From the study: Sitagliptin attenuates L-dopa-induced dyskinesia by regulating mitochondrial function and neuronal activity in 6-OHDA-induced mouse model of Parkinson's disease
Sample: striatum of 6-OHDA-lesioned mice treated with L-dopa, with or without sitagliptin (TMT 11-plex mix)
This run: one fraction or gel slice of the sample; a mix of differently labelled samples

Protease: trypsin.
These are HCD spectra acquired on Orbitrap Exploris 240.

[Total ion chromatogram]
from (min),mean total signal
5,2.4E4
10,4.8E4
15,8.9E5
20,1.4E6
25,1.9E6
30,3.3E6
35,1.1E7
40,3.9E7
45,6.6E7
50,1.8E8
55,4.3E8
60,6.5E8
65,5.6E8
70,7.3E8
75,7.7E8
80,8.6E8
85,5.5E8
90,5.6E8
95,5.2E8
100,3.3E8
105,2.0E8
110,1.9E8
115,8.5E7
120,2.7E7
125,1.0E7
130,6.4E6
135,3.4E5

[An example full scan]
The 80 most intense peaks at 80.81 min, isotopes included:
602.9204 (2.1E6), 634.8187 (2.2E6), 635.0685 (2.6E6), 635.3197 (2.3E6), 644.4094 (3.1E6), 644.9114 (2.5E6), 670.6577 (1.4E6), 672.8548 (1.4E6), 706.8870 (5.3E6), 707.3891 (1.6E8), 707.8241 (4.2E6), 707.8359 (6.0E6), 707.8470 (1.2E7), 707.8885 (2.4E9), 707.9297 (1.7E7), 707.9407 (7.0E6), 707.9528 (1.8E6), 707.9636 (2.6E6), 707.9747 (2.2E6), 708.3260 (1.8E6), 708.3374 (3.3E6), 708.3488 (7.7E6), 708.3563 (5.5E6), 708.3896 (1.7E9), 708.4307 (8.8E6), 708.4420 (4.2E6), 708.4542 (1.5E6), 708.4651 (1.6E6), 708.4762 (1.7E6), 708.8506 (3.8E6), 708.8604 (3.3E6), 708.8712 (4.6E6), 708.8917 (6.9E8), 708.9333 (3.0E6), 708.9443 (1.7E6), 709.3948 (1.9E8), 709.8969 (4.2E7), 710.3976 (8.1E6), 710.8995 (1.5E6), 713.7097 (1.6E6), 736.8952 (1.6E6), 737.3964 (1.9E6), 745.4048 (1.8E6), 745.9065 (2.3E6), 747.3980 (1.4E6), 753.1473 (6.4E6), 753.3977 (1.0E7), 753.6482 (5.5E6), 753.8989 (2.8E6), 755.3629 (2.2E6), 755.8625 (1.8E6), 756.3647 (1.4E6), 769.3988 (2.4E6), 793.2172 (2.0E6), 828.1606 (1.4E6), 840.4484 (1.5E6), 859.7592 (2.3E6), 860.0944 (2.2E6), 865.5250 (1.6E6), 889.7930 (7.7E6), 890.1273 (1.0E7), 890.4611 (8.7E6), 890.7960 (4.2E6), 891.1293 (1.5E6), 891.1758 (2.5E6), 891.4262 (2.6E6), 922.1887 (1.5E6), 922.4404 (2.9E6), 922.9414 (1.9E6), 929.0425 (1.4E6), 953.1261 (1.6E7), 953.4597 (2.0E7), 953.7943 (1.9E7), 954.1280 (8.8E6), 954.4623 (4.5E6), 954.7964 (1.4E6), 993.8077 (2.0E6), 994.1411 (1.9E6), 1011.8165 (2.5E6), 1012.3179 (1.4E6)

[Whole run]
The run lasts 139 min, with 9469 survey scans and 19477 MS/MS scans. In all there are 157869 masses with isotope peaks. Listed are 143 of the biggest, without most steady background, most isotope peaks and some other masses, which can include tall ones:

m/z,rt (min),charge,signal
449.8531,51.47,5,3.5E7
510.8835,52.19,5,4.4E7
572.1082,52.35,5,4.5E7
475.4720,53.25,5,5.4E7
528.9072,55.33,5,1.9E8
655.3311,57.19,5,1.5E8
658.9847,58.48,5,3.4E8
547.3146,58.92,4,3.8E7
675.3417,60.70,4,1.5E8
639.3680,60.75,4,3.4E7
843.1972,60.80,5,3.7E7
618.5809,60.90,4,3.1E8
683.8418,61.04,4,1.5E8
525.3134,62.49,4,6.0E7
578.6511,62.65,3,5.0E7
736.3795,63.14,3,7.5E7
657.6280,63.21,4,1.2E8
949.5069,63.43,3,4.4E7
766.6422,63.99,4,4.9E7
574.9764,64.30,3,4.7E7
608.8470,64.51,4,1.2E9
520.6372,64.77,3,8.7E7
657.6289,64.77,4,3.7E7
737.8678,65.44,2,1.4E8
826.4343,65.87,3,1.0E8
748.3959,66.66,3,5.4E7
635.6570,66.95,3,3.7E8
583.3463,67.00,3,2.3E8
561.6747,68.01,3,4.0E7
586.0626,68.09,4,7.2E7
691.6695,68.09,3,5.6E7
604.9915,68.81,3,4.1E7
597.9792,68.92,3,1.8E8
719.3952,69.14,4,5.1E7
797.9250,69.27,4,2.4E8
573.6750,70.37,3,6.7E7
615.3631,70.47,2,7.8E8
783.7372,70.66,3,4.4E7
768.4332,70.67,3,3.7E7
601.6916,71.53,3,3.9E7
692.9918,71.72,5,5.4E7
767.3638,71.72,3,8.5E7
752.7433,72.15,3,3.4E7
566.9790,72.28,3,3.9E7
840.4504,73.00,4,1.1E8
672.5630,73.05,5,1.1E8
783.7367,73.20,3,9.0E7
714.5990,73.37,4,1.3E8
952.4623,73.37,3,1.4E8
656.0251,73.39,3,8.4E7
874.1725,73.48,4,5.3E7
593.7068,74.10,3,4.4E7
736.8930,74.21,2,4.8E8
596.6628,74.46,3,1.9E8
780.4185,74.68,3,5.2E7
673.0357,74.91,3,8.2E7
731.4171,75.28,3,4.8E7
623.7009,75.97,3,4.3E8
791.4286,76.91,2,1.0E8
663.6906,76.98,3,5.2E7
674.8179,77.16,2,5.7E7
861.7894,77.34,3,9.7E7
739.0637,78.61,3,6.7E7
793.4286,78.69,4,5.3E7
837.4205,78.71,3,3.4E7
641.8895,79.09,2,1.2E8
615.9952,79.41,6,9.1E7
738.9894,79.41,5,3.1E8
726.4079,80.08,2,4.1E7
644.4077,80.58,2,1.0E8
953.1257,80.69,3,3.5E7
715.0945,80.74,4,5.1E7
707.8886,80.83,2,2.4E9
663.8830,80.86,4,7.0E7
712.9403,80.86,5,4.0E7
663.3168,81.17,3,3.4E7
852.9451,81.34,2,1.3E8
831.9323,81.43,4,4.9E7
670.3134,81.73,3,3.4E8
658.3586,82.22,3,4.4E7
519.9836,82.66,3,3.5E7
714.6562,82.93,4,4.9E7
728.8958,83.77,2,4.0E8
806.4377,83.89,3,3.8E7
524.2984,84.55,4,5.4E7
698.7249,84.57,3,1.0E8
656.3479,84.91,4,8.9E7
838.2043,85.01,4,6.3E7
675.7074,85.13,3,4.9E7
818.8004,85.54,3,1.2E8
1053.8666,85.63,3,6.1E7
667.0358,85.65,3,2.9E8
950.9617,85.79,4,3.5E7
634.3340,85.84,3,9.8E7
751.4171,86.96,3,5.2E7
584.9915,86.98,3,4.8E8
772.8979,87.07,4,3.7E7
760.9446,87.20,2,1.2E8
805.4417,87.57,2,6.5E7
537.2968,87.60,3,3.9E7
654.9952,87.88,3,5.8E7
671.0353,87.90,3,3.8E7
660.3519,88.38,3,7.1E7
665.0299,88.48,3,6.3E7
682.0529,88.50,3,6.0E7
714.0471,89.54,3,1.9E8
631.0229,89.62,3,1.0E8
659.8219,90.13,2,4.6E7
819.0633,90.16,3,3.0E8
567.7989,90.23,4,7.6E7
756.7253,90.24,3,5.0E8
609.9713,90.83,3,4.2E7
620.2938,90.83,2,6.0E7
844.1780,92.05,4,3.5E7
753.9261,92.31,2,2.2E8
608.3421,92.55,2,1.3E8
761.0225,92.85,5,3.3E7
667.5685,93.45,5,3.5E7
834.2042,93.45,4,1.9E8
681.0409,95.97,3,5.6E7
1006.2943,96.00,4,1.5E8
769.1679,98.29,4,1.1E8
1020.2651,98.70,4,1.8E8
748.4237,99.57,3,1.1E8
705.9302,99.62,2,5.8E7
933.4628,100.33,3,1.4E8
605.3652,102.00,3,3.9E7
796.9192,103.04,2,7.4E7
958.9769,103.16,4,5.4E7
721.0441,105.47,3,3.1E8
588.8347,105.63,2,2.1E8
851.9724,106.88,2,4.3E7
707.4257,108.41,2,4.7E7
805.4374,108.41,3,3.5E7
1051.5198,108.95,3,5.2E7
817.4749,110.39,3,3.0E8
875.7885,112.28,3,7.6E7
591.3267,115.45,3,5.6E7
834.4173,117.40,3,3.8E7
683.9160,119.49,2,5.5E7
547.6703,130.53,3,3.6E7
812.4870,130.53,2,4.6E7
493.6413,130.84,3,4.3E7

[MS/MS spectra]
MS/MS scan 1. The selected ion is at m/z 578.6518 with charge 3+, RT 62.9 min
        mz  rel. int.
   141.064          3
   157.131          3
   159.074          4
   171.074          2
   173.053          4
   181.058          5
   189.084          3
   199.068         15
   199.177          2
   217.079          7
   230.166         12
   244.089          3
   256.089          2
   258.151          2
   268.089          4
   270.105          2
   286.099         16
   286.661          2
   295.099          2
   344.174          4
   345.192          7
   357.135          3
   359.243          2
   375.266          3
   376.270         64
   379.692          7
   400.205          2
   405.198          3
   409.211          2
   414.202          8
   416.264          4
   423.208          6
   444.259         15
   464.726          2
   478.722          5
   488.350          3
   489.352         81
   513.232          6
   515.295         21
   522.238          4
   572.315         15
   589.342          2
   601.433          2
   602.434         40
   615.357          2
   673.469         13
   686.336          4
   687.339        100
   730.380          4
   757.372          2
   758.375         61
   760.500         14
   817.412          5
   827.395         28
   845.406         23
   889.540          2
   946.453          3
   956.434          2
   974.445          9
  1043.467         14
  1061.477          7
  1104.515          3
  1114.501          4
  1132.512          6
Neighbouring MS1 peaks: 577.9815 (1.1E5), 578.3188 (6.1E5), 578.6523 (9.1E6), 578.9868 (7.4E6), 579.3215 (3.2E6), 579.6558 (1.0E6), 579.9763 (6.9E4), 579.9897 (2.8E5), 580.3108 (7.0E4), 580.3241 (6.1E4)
Peak identities: y1 +K[+229.1629] 376.27 | y2 +L 489.35 | y3 +L 602.43 | y4 +A 673.47 | y5 +S 760.50 | y6 +E 889.54 | b1 +[+229.1629]-D 345.19 | b2 +V 444.26 | b3 +A 515.30 | b4 +G 572.32 | b5 +D 687.34 | b6 +A 758.38 | b7 +S 845.41 | b8 +E 974.45 | b9 +S 1061.48 | b10 +A 1132.51 | y1-NH3 359.24 | b7-H2O 827.40 | b8-H2O 956.43 | b9-H2O 1043.47 | b10-H2O 1114.50 | a2 416.26 | a6 730.38 | a7 817.41 | a8 946.45 | a10 1104.52 | int AS-H2O 141.06 | int AS 159.07 | int GD 173.05 | int SE-CO 189.08 | int SE-H2O 199.07 | int SE 217.08 | int AGD 244.09 | whole tag 230.17
Suggested sequence: [+229.1629]-DVAGDASESALLK[+229.1629]
Conf.: high, 99%
Source protein: Sodium/potassium-transporting ATPase subunit alpha-3 (Atp1a3, Q6PIC6)

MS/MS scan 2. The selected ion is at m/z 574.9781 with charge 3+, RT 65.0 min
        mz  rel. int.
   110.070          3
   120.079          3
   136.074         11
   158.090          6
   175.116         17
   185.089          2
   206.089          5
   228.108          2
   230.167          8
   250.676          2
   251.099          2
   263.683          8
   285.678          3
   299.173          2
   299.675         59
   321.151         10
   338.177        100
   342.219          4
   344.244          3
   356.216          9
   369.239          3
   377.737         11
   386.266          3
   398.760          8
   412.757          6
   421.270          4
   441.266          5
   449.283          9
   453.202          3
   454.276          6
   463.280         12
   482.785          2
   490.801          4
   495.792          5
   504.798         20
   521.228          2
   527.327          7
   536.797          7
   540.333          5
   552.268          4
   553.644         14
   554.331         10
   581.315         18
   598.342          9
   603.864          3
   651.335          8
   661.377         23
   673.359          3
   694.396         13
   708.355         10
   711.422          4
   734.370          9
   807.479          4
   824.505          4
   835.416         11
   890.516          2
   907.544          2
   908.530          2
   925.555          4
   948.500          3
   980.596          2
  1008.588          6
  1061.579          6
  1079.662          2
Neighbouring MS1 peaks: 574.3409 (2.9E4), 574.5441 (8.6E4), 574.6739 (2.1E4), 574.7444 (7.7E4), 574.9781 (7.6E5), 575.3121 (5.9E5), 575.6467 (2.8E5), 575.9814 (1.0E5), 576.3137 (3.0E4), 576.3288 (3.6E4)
Peak identities: y1 +R 175.12 | y2 +Y 338.18 | y3 +D 453.20 | y4 +V 552.27 | y5 +V 651.34 | b1 +[+229.1629]-R 386.27 | b3 +PD 598.34 | b3++ 299.68 | b4 +L 711.42 | b4++ 356.22 | b5 +L 824.51 | b5++ 412.76 | b6 +T 925.56 | b6++ 463.28 | b7++ +M[+15.9949] 536.80 | y1-NH3 158.09 | y2-NH3 321.15 | y6-CH4SO 734.37 | y7-CH4SO 835.42 | y8-CH4SO 948.50 | y9-CH4SO 1061.58 | b3-NH3 581.32 | b4-NH3 694.40 | b5-NH3 807.48 | b6-H2O 907.54 | b6-NH3 908.53 | b6-H2O++ 454.28 | b7-CH4SO 1008.59 | precursor-CH4SO+++ 553.64 | Y immonium 136.07 | whole tag 230.17
Suggested sequence: [+229.1629]-RPDLLTM[+15.9949]VVDYR
Conf.: high, 99%
Source protein: Astrocytic phosphoprotein PEA-15 (Pea15, Q62048)

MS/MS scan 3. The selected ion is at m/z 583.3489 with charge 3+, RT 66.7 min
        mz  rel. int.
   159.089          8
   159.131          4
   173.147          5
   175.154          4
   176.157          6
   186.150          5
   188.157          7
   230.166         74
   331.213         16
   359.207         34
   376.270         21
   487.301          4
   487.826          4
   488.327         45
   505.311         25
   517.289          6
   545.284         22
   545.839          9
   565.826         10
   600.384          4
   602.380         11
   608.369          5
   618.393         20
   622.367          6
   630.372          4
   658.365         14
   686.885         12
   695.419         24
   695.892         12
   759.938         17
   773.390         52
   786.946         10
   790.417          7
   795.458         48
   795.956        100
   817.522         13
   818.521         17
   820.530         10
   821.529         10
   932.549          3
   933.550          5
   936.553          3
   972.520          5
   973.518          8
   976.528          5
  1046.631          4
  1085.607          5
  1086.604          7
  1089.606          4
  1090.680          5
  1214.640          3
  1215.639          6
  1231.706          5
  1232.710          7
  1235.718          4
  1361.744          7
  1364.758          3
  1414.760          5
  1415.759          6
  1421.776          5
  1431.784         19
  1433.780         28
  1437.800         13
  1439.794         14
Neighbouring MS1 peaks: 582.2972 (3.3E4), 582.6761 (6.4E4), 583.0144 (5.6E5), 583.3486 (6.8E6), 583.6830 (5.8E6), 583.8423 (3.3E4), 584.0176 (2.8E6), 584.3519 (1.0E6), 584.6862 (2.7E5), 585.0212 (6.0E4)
Peak identities: y1 +K[+229.1629] 376.27 | y2 +E 505.31 | y3 +I 618.39 | y4++ +K[+229.1629] 488.33 | y5 +D 1090.68 | y5++ 545.84 | y6++ +L 602.38 | y7++ +W 695.42 | b1 +[+229.1629]-E 359.21 | b2 +W 545.28 | b3 +L 658.37 | b4 +D 773.39 | b5++ +K[+229.1629] 565.83 | b6++ +I 622.37 | b7++ +E 686.89 | y2-H2O 487.30 | y3-H2O 600.38 | a1 331.21 | a2 517.29 | a3 630.37 | W immonium 159.09 | whole tag 230.17
Suggested sequence: [+229.1629]-EWLDK[+229.1629]IEK[+229.1629]
Conf.: high, 99%
Source protein: Spectrin beta chain, non-erythrocytic 1 (Sptbn1, Q62261)

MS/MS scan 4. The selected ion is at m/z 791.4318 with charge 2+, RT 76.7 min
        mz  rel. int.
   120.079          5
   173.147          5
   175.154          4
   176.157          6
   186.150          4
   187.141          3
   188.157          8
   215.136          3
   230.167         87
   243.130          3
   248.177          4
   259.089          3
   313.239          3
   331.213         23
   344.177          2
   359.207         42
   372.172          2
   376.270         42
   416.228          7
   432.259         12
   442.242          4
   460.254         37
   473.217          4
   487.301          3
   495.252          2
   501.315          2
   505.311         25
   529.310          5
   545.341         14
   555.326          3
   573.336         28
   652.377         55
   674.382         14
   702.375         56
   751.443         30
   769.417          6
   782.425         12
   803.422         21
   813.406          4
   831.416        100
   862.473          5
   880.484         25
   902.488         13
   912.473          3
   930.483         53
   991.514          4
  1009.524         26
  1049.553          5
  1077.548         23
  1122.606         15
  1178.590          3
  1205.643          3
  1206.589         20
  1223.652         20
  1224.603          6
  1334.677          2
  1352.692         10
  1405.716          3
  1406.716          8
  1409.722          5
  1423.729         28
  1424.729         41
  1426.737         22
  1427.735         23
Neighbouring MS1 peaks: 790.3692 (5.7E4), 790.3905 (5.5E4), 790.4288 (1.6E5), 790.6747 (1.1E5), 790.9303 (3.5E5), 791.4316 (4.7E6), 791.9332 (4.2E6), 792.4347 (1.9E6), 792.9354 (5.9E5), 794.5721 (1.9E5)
Peak identities: y1 +K[+229.1629] 376.27 | y2 +E 505.31 | y3 +F 652.38 | y4 +V 751.44 | y5 +E 880.48 | y6 +E 1009.52 | y7 +L 1122.61 | y8 +T 1223.65 | b1 +[+229.1629]-E 359.21 | b2 +T 460.25 | b3 +L 573.34 | b4 +E 702.38 | b5 +E 831.42 | b6 +V 930.48 | b7 +F 1077.55 | b8 +E 1206.59 | y2-H2O 487.30 | y5-H2O 862.47 | y6-H2O 991.51 | y8-H2O 1205.64 | b2-H2O 442.24 | b3-H2O 555.33 | b5-H2O 813.41 | b6-H2O 912.47 | a1 331.21 | a2 432.26 | a3 545.34 | a4 674.38 | a5 803.42 | a6 902.49 | a7 1049.55 | a8 1178.59 | precursor-H2O++ 782.43 | int TL-CO 187.14 | int TL 215.14 | int LE 243.13 | int EE 259.09 | int TLE 344.18 | int LEE 372.17 | int TLEE 473.22 | F immonium 120.08 | whole tag 230.17
Suggested sequence: [+229.1629]-ETLEEVFEK[+229.1629]
Conf.: high, 99%
Source protein: Nucleolin (Ncl, P09405)

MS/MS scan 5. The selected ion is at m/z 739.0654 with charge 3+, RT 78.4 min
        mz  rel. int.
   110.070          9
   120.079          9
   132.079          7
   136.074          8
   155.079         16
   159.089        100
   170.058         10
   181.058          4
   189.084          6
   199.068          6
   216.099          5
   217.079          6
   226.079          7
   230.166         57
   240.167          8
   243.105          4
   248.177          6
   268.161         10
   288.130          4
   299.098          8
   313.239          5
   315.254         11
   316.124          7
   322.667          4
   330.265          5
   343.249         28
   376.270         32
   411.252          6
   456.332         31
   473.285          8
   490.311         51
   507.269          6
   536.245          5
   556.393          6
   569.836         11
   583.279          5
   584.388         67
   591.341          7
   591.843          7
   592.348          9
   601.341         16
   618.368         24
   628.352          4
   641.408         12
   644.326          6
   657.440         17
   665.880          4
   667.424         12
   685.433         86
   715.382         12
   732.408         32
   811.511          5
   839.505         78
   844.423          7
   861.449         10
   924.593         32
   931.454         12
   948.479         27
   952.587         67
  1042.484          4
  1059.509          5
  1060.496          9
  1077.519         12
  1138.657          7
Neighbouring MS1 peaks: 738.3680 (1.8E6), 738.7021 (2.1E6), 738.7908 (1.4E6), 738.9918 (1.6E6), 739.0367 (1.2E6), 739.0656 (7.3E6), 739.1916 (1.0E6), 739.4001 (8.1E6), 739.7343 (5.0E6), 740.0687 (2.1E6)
Peak identities: y1 +K[+229.1629] 376.27 | y2 +N 490.31 | y3 +Q 618.37 | y4 +N 732.41 | y5 +E 861.45 | y6 +S 948.48 | y7 +E 1077.52 | b1 +[+229.1629]-I 343.25 | b2 +I 456.33 | b3 +Q 584.39 | b4 +T 685.43 | b6 +PG 839.51 | b7 +L 952.59 | b8 +W 1138.66 | y2-NH3 473.29 | y3-NH3 601.34 | y4-NH3 715.38 | y5-NH3 844.42 | y6-NH3 931.45 | y7-H2O 1059.51 | y7-NH3 1060.50 | b4-H2O 667.42 | a1 315.25 | a3 556.39 | a4 657.44 | a6 811.51 | a7 924.59 | int PG 155.08 | int ES-CO 189.08 | int ES-H2O 199.07 | int ES 217.08 | int NQ 243.11 | int PGL 268.16 | int WE-CO 288.13 | int WE 316.12 | int PGLWE 583.28 | W immonium 159.09 | whole tag 230.17
Suggested sequence: [+229.1629]-IIQTPGLWESENQNK[+229.1629]
Conf.: high, 99%
Source protein: Ras-related protein Rab-18 (Rab18, P35293)

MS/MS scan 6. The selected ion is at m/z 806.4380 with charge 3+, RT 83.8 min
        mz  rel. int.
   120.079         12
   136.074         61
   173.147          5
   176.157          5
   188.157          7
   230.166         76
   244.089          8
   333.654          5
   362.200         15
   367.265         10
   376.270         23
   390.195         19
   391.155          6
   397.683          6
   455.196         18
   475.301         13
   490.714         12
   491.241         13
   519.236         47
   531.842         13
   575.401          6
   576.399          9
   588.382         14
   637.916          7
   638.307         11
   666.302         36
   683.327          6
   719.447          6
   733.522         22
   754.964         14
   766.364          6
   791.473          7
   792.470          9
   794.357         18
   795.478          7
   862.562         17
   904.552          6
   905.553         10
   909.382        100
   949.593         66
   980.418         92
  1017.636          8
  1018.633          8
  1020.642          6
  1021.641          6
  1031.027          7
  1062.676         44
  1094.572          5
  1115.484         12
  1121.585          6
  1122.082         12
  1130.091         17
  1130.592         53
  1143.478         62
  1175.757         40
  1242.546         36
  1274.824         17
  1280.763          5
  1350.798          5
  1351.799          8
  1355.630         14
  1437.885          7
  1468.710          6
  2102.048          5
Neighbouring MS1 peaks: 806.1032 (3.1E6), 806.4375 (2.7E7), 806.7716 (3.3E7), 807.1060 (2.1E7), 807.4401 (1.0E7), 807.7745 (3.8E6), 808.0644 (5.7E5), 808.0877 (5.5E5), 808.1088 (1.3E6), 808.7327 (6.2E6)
Peak identities: y1 +K[+229.1629] 376.27 | y2 +K[+229.1629] 733.52 | y2++ 367.27 | y3 +E 862.56 | y4 +S 949.59 | y4++ 475.30 | y5 +L 1062.68 | y5++ 531.84 | y6 +L 1175.76 | y6++ 588.38 | y7 +V 1274.82 | y7++ 637.92 | y8 +Y 1437.89 | y8++ 719.45 | y9++ +A 754.96 | b1 +[+229.1629]-C[+57.0215] 390.20 | b2 +E 519.24 | b3 +F 666.30 | b4 +Q 794.36 | b5 +D 909.38 | b6 +A 980.42 | b7 +Y 1143.48 | b8 +V 1242.55 | b9 +L 1355.63 | b10 +L 1468.71 | a1 362.20 | a2 491.24 | a3 638.31 | a4 766.36 | a7 1115.48 | int QD 244.09 | int FQD 391.16 | F immonium 120.08 | Y immonium 136.07 | whole tag 230.17
Suggested sequence: [+229.1629]-C[+57.0215]EFQDAYVLLSEK[+229.1629]K[+229.1629]
Conf.: high, 99%
Source protein: 60 kDa heat shock protein, mitochondrial (Hspd1, P63038)

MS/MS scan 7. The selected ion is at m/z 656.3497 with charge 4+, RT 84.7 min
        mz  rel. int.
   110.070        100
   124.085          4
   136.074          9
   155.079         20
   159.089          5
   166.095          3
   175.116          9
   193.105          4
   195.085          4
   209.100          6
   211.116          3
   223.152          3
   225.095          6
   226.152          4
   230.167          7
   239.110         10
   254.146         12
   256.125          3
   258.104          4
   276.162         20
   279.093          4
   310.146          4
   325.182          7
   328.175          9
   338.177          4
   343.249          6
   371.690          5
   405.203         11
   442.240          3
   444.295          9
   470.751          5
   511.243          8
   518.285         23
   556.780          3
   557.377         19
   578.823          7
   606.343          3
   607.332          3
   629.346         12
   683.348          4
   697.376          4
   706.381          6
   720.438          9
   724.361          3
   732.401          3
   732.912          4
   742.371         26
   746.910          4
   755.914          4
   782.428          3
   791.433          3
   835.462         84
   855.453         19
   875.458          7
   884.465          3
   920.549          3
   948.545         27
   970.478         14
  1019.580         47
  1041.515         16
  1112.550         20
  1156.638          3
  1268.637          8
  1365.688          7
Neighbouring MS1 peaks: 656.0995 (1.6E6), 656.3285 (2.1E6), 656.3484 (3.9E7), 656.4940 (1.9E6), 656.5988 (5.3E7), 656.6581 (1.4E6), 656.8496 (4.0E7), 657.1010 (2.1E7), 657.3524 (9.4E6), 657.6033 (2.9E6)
Peak identities: y1 +R 175.12 | y2 +T 276.16 | y3 +E 405.20 | y4 +I 518.29 | y5++ +H 328.18 | y6 +S 742.37 | y6++ 371.69 | y7 +L 855.45 | y8 +D 970.48 | y9 +A 1041.52 | y10 +A 1112.55 | y10++ 556.78 | y12 +GV 1268.64 | y13 +P 1365.69 | y13++ 683.35 | b1 +[+229.1629]-L 343.25 | b2 +T 444.30 | b3 +L 557.38 | b4 +Y 720.44 | b5 +D 835.46 | b6 +I 948.55 | b7 +A 1019.58 | b8 +H 1156.64 | b8++ 578.82 | b9++ +T 629.35 | b11++ +PG 706.38 | b12++ +V 755.91 | b13++ +A 791.43 | b15++ +AD 884.47 | y6-H2O 724.36 | b11-H2O++ 697.38 | b12-H2O++ 746.91 | b13-H2O++ 782.43 | b15-H2O++ 875.46 | a6 920.55 | int PG 155.08 | int AH 209.10 | int HT-CO 211.12 | int SH 225.10 | int HT 239.11 | int PGV 254.15 | int TPG 256.13 | int AAD 258.10 | int YD 279.09 | int AHT 310.15 | int PGVA 325.18 | int LSH 338.18 | int PGVAAD 511.24 | H immonium 110.07 | Y immonium 136.07 | whole tag 230.17
Suggested sequence: [+229.1629]-LTLYDIAHTPGVAADLSHIETR
Conf.: high, 99%
Source protein: Malate dehydrogenase, mitochondrial (Mdh2, P08249)

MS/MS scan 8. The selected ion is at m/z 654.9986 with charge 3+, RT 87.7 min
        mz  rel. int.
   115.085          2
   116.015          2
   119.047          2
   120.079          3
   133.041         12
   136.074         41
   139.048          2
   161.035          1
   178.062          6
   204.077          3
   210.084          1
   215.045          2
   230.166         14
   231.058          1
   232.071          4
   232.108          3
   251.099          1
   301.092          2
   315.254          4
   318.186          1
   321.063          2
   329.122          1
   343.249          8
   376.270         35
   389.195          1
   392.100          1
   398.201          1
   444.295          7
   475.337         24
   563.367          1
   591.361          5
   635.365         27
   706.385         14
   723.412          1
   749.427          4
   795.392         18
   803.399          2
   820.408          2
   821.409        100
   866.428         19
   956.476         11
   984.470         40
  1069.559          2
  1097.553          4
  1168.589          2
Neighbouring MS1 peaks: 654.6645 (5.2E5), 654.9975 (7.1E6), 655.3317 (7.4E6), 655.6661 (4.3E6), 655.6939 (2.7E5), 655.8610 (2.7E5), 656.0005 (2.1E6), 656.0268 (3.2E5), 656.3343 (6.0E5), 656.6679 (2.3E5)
Peak identities: y1 +K[+229.1629] 376.27 | y2 +V 475.34 | y3 +C[+57.0215] 635.37 | y3++ 318.19 | y4 +C[+57.0215] 795.39 | y4++ 398.20 | y5 +A 866.43 | b1 +[+229.1629]-I 343.25 | b2 +T 444.30 | b3 +F 591.36 | b4 +D 706.39 | b5 +D 821.41 | b6 +Y 984.47 | b7 +I 1097.55 | b8 +A 1168.59 | b5-H2O 803.40 | a1 315.25 | a3 563.37 | a6 956.48 | a7 1069.56 | int AC[+57.0215]-CO 204.08 | int DD 231.06 | int AC[+57.0215] 232.07 | int C[+57.0215]C[+57.0215] 321.06 | int AC[+57.0215]C[+57.0215] 392.10 | F immonium 120.08 | C(cam) immonium 133.04 | Y immonium 136.07 | whole tag 230.17
Suggested sequence: [+229.1629]-ITFDDYIAC[+57.0215]C[+57.0215]VK[+229.1629]
Conf.: high, 99%
Source protein: Sorcin (Sri, Q6P069)

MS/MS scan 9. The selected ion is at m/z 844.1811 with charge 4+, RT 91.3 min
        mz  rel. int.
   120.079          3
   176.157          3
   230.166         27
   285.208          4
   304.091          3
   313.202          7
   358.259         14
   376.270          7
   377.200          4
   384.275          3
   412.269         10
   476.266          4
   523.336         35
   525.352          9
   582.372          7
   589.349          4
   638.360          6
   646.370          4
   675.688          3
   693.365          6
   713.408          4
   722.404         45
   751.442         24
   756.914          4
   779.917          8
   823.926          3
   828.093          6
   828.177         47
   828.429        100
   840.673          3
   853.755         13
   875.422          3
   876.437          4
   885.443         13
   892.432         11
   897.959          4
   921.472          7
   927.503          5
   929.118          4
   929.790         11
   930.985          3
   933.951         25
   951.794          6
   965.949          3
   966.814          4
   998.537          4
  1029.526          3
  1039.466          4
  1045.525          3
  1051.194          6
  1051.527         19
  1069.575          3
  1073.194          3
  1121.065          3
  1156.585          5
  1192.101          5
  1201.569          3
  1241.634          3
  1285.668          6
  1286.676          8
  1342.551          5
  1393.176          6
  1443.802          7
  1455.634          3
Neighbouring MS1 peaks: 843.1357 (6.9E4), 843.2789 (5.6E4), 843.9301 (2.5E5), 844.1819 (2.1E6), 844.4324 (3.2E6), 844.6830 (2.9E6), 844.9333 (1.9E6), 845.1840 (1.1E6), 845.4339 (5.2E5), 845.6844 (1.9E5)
Peak identities: y1 +K[+229.1629] 376.27 | y2 +F 523.34 | y3 +D 638.36 | y4 +L 751.44 | y6 +YD 1029.53 | y8 +GK[+229.1629] 1443.80 | y8++ 722.40 | y9++ +D 779.92 | y12+++ +FYR 675.69 | y14++ +SE 1121.07 | y15++ +A 1156.59 | y16++ +A 1192.10 | y17++ +V 1241.63 | y17+++ 828.09 | y20++ +GMD 1393.18 | y20+++ 929.12 | y21+++ +I 966.81 | b1 +[+229.1629]-M[+15.9949] 377.20 | b2 +V 476.27 | b3 +I 589.35 | b4 +G 646.37 | b6 +MD 892.43 | b15++ 965.95 | y1-H2O 358.26 | y11-NH3++ 930.99 | b2-CH4SO 412.27 | b3-CH4SO 525.35 | b4-CH4SO 582.37 | b5-CH4SO 713.41 | b6-CH4SO 828.43 | b7-CH4SO 927.50 | b8-CH4SO 998.54 | b9-CH4SO 1069.58 | precursor-CH4SO++++ 828.18 | int GMD 304.09 | int DGK[+229.1629]Y 693.37 | F immonium 120.08 | whole tag 230.17
Suggested sequence: [+229.1629]-M[+15.9949]VIGMDVAASEFYRDGK[+229.1629]YDLDFK[+229.1629]
Conf.: high, 99%
Source protein: Gamma-enolase (Eno2, P17183)

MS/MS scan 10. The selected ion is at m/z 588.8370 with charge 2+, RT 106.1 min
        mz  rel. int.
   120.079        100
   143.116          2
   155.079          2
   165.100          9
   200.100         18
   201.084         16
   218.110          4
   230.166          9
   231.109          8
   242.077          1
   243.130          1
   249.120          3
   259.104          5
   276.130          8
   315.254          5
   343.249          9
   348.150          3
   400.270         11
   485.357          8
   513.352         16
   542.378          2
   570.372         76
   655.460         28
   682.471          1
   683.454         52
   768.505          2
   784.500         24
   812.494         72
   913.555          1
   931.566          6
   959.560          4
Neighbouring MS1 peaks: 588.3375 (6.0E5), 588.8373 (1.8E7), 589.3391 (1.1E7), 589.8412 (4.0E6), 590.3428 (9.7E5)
Peak identities: y2 +QA 218.11 | b1 +[+229.1629]-L 343.25 | b2 +G 400.27 | b3 +L 513.35 | b4 +G 570.37 | b5 +L 683.45 | b6 +E 812.49 | b7 +F 959.56 | y2-H2O 200.10 | y2-NH3 201.08 | y3-NH3 348.15 | a1 315.25 | a3 485.36 | a4 542.38 | a5 655.46 | a6 784.50 | a7 931.57 | int LE 243.13 | int FQ 276.13 | F immonium 120.08 | whole tag 230.17
Suggested sequence: [+229.1629]-LGLGLEFQA
Conf.: high, 99%
Source protein: Non-selective voltage-gated ion channel VDAC1 (Vdac1, Q60932)

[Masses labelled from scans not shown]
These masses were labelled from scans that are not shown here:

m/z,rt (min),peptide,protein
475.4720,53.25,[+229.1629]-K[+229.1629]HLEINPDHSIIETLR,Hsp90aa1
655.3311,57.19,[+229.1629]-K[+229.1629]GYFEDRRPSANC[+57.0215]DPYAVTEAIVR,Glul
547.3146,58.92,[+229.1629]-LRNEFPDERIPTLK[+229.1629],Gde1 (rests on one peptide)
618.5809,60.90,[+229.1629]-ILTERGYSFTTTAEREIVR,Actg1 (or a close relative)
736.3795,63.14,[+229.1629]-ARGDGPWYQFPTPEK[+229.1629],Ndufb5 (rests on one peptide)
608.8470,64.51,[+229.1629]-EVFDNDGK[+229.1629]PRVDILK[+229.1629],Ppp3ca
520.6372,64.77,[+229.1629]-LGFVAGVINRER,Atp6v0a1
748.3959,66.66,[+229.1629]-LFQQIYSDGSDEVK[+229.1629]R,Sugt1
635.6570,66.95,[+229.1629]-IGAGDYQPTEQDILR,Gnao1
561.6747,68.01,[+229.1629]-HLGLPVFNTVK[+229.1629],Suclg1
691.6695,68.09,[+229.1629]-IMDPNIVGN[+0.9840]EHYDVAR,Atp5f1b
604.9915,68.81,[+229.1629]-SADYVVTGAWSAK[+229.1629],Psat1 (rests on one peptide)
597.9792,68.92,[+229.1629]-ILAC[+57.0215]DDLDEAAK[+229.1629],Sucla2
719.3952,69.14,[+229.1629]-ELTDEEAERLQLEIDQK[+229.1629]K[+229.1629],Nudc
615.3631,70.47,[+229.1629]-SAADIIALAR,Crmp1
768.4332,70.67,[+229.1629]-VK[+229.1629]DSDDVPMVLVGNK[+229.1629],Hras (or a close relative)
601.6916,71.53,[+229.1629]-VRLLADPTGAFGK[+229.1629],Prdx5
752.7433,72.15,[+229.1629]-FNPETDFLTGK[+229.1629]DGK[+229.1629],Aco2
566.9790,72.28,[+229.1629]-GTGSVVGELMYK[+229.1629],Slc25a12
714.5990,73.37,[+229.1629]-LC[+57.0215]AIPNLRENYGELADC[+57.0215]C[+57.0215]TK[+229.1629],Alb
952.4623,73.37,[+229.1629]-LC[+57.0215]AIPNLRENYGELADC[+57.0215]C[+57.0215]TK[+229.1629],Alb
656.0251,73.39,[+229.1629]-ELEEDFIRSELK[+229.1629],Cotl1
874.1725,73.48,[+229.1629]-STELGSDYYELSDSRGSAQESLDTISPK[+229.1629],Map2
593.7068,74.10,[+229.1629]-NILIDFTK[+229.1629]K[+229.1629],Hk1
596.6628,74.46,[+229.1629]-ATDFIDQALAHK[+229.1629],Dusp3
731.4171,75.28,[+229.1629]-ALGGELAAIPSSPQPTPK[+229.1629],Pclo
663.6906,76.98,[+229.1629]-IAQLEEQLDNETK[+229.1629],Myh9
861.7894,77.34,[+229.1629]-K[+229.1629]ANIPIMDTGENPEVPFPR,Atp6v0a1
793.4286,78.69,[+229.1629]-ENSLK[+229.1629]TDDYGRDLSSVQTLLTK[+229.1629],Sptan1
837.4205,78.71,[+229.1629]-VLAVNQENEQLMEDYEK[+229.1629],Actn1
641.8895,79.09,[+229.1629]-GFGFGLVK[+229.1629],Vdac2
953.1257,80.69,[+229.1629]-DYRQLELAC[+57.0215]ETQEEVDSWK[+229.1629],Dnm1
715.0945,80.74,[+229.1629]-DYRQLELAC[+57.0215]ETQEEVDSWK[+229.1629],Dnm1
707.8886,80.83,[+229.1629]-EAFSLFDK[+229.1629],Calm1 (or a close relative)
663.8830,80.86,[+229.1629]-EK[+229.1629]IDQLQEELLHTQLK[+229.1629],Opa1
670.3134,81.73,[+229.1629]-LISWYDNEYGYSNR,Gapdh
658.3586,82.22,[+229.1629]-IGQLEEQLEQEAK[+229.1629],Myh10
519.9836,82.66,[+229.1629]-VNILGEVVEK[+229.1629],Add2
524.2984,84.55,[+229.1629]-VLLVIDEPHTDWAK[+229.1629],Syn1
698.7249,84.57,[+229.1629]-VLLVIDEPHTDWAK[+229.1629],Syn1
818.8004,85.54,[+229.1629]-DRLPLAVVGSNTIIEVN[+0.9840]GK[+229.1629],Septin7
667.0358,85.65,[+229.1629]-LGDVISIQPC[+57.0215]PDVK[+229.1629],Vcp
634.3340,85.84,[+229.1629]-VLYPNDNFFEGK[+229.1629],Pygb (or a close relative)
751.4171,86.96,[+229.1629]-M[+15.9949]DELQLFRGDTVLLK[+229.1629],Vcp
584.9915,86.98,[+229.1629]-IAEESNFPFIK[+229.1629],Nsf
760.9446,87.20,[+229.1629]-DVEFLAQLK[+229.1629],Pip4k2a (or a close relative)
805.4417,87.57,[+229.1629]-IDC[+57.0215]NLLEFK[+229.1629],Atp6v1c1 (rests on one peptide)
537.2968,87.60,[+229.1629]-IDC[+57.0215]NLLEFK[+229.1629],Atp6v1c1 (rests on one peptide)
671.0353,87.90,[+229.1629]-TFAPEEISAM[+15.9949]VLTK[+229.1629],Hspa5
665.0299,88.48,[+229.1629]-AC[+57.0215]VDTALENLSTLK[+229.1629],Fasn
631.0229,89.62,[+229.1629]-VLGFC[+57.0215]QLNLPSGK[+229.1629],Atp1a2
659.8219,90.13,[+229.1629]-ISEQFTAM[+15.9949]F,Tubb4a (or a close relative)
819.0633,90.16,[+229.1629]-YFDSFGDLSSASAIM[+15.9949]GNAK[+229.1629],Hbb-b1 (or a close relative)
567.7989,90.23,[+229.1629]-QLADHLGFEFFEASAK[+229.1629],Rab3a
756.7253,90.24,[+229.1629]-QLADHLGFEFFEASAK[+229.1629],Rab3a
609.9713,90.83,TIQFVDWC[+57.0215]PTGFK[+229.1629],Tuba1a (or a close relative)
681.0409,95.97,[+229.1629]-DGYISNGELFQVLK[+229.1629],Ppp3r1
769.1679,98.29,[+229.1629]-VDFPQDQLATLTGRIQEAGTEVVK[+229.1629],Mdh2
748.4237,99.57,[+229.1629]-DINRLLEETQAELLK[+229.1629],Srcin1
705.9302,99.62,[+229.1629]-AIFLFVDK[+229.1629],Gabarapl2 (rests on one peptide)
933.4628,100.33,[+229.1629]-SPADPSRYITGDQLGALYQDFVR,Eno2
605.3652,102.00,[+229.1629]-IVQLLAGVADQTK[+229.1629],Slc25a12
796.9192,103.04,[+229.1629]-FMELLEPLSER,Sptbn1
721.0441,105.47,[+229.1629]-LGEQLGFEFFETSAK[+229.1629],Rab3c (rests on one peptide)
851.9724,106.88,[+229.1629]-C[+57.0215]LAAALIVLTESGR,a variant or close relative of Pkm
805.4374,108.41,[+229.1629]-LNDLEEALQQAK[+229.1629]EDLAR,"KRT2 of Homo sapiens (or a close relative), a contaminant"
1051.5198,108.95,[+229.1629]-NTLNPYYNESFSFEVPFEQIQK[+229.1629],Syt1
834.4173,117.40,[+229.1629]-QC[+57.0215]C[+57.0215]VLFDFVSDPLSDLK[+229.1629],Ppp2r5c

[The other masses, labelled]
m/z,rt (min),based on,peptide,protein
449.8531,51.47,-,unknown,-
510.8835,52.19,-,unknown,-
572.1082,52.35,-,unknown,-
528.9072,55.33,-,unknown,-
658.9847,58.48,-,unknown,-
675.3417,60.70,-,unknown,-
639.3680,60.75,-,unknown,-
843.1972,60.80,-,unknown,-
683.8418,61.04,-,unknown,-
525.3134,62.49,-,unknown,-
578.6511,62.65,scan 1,[+229.1629]-DVAGDASESALLK[+229.1629],Atp1a3
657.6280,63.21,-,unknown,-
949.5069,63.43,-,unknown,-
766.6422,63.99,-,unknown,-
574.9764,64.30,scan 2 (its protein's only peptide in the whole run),[+229.1629]-RPDLLTM[+15.9949]VVDYR,Pea15 (rests on one peptide)
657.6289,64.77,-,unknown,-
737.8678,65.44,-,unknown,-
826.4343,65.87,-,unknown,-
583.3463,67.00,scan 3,[+229.1629]-EWLDK[+229.1629]IEK[+229.1629],Sptbn1
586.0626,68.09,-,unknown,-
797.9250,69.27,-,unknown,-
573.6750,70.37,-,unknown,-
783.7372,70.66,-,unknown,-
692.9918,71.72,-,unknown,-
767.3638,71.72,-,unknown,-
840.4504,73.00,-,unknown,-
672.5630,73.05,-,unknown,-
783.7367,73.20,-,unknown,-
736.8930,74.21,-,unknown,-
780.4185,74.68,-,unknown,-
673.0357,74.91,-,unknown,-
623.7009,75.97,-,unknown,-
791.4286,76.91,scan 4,[+229.1629]-ETLEEVFEK[+229.1629],Ncl
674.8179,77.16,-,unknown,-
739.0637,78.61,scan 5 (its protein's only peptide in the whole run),[+229.1629]-IIQTPGLWESENQNK[+229.1629],Rab18 (rests on one peptide)
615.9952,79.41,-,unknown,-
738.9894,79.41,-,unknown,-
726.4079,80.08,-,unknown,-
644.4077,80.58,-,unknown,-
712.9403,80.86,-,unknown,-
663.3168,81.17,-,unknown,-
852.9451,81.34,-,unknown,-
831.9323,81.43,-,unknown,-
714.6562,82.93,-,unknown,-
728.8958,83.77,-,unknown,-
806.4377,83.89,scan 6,[+229.1629]-C[+57.0215]EFQDAYVLLSEK[+229.1629]K[+229.1629],Hspd1
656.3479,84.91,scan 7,[+229.1629]-LTLYDIAHTPGVAADLSHIETR,Mdh2
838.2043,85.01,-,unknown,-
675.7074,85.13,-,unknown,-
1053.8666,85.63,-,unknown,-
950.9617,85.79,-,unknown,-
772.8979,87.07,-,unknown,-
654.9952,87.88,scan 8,[+229.1629]-ITFDDYIAC[+57.0215]C[+57.0215]VK[+229.1629],Sri
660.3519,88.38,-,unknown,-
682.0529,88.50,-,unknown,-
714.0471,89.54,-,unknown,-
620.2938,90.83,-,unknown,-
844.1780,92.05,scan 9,[+229.1629]-M[+15.9949]VIGMDVAASEFYRDGK[+229.1629]YDLDFK[+229.1629],Eno2
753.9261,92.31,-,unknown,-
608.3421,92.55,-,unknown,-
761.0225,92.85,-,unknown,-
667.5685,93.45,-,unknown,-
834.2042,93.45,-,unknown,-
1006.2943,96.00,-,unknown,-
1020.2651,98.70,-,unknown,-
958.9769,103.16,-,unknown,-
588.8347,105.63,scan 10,[+229.1629]-LGLGLEFQA,Vdac1
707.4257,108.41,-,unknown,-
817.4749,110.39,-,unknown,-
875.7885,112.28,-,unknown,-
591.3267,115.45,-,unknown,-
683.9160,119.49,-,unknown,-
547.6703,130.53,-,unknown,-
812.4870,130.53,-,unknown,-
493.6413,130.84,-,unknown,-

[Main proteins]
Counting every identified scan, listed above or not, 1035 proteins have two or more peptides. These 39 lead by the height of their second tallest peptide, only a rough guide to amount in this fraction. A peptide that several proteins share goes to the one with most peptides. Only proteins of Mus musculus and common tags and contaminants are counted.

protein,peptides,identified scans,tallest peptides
"Actin, cytoplasmic 2 (Actg1, P63260) (or a close relative)",19,48,3.1E8 1.1E8 1.4E7
"Malate dehydrogenase, mitochondrial (Mdh2, P08249)",9,24,1.1E8 8.9E7 5.4E6
"V-type proton ATPase 116 kDa subunit a 1 (Atp6v0a1, Q9Z1G4)",10,32,9.7E7 8.7E7 1.1E6
"Spectrin beta chain, non-erythrocytic 1 (Sptbn1, Q62261)",23,37,2.3E8 7.4E7 2.1E6
"Transitional endoplasmic reticulum ATPase (Vcp, Q01853)",7,17,2.9E8 5.2E7 5.5E5
"Myosin-10 (Myh10, Q61879)",13,19,2.0E8 4.4E7 1.3E7
"Glycogen phosphorylase, brain form (Pygb, Q8CI94)",6,9,9.8E7 4.4E7 5.3E5
"Glyceraldehyde-3-phosphate dehydrogenase (Gapdh, P16858)",15,46,3.4E8 4.0E7 3.2E7
"Electrogenic aspartate/glutamate antiporter SLC25A12, mitochondrial (Slc25a12, Q8BH59)",4,21,3.9E7 3.9E7 2.4E5
"60 kDa heat shock protein, mitochondrial (Hspd1, P63038)",10,41,5.4E7 3.8E7 3.6E7
"Gamma-enolase (Eno2, P17183)",12,54,1.4E8 3.5E7 2.4E7
"Guanine nucleotide-binding protein G(o) subunit alpha (Gnao1, P18872)",7,15,3.7E8 3.3E7 1.6E6
"Spectrin alpha chain, non-erythrocytic 1 (Sptan1, P16546)",25,44,5.3E7 3.0E7 9.2E6
"Alpha-actinin-1 (Actn1, Q7TPR4)",10,15,3.4E7 2.8E7 7.1E6
"Aconitate hydratase, mitochondrial (Aco2, Q99KI0)",16,45,3.4E7 2.6E7 8.8E6
"Microtubule-associated protein 2 (Map2, P20357)",17,27,5.3E7 2.6E7 6.0E6
"Succinate--CoA ligase [ADP-forming] subunit beta, mitochondrial (Sucla2, Q9Z2I9)",2,24,1.8E8 2.3E7
"Protein NDRG2 (Ndrg2, Q9QYG0)",5,9,3.2E7 2.3E7 3.1E6
"Dihydropyrimidinase-related protein 4 (Dpysl4, O35098)",6,17,3.2E7 2.2E7 3.5E6
"Serine/threonine-protein phosphatase 2A 56 kDa regulatory subunit gamma isoform (Ppp2r5c, Q60996)",4,5,3.8E7 2.2E7 4.3E6
"Non-selective voltage-gated ion channel VDAC1 (Vdac1, Q60932)",14,56,2.1E8 2.1E7 1.9E7
"ATP synthase F(1) complex catalytic subunit beta, mitochondrial (Atp5f1b, P56480)",11,34,5.6E7 2.1E7 1.6E7
"Sorting nexin-6 (Snx6, Q6P8X1)",4,14,2.4E7 1.9E7 8.8E5
"Clathrin heavy chain 1 (Cltc, Q68FD5)",22,54,2.0E7 1.8E7 1.6E7
"Tubulin beta-4A chain (Tubb4a, Q9D6F9)",16,46,4.6E7 1.8E7 6.3E6
"Cysteine and glycine-rich protein 1 (Csrp1, P97315)",4,5,3.3E7 1.8E7 7.7E5
"Sodium/potassium-transporting ATPase subunit alpha-3 (Atp1a3, Q6PIC6)",23,56,5.0E7 1.6E7 1.1E7
"Keratin, type II cytoskeletal 1 (KRT1, P04264, Homo sapiens), a common contaminant",11,25,2.3E7 1.5E7 8.7E6
"CAP-Gly domain-containing linker protein 2 (Clip2, Q9Z0H8)",3,5,2.3E7 1.5E7 1.9E5
"Creatine kinase B-type (Ckb, Q04447)",19,44,1.1E8 1.4E7 8.4E6
"AP-2 complex subunit beta (Ap2b1, Q9DBG3)",6,22,9.2E7 1.4E7 5.7E6
"2',3'-cyclic-nucleotide 3'-phosphodiesterase (Cnp, P16330)",8,12,1.6E7 1.4E7 7.7E5
"Dihydropteridine reductase (Qdpr, Q8BVI4)",2,8,2.1E7 1.4E7
"Far upstream element-binding protein 2 (Khsrp, Q3U0V1)",3,7,3.0E7 1.4E7 1.3E6
"Ras-related protein Rab-3A (Rab3a, P63011)",5,43,5.0E8 1.3E7 4.0E6
"Hemoglobin subunit beta-1 (Hbb-b1, P02088)",5,23,3.0E8 1.3E7 2.3E6
"Dihydropyrimidinase-related protein 2 (Dpysl2, O08553)",9,18,1.4E7 1.3E7 2.7E6
"Elongation factor 2 (Eef2, P58252)",9,17,3.4E7 1.3E7 4.6E6
"Sodium/potassium-transporting ATPase subunit beta-2 (Atp1b2, P14231)",4,7,1.3E7 1.3E7 5.3E5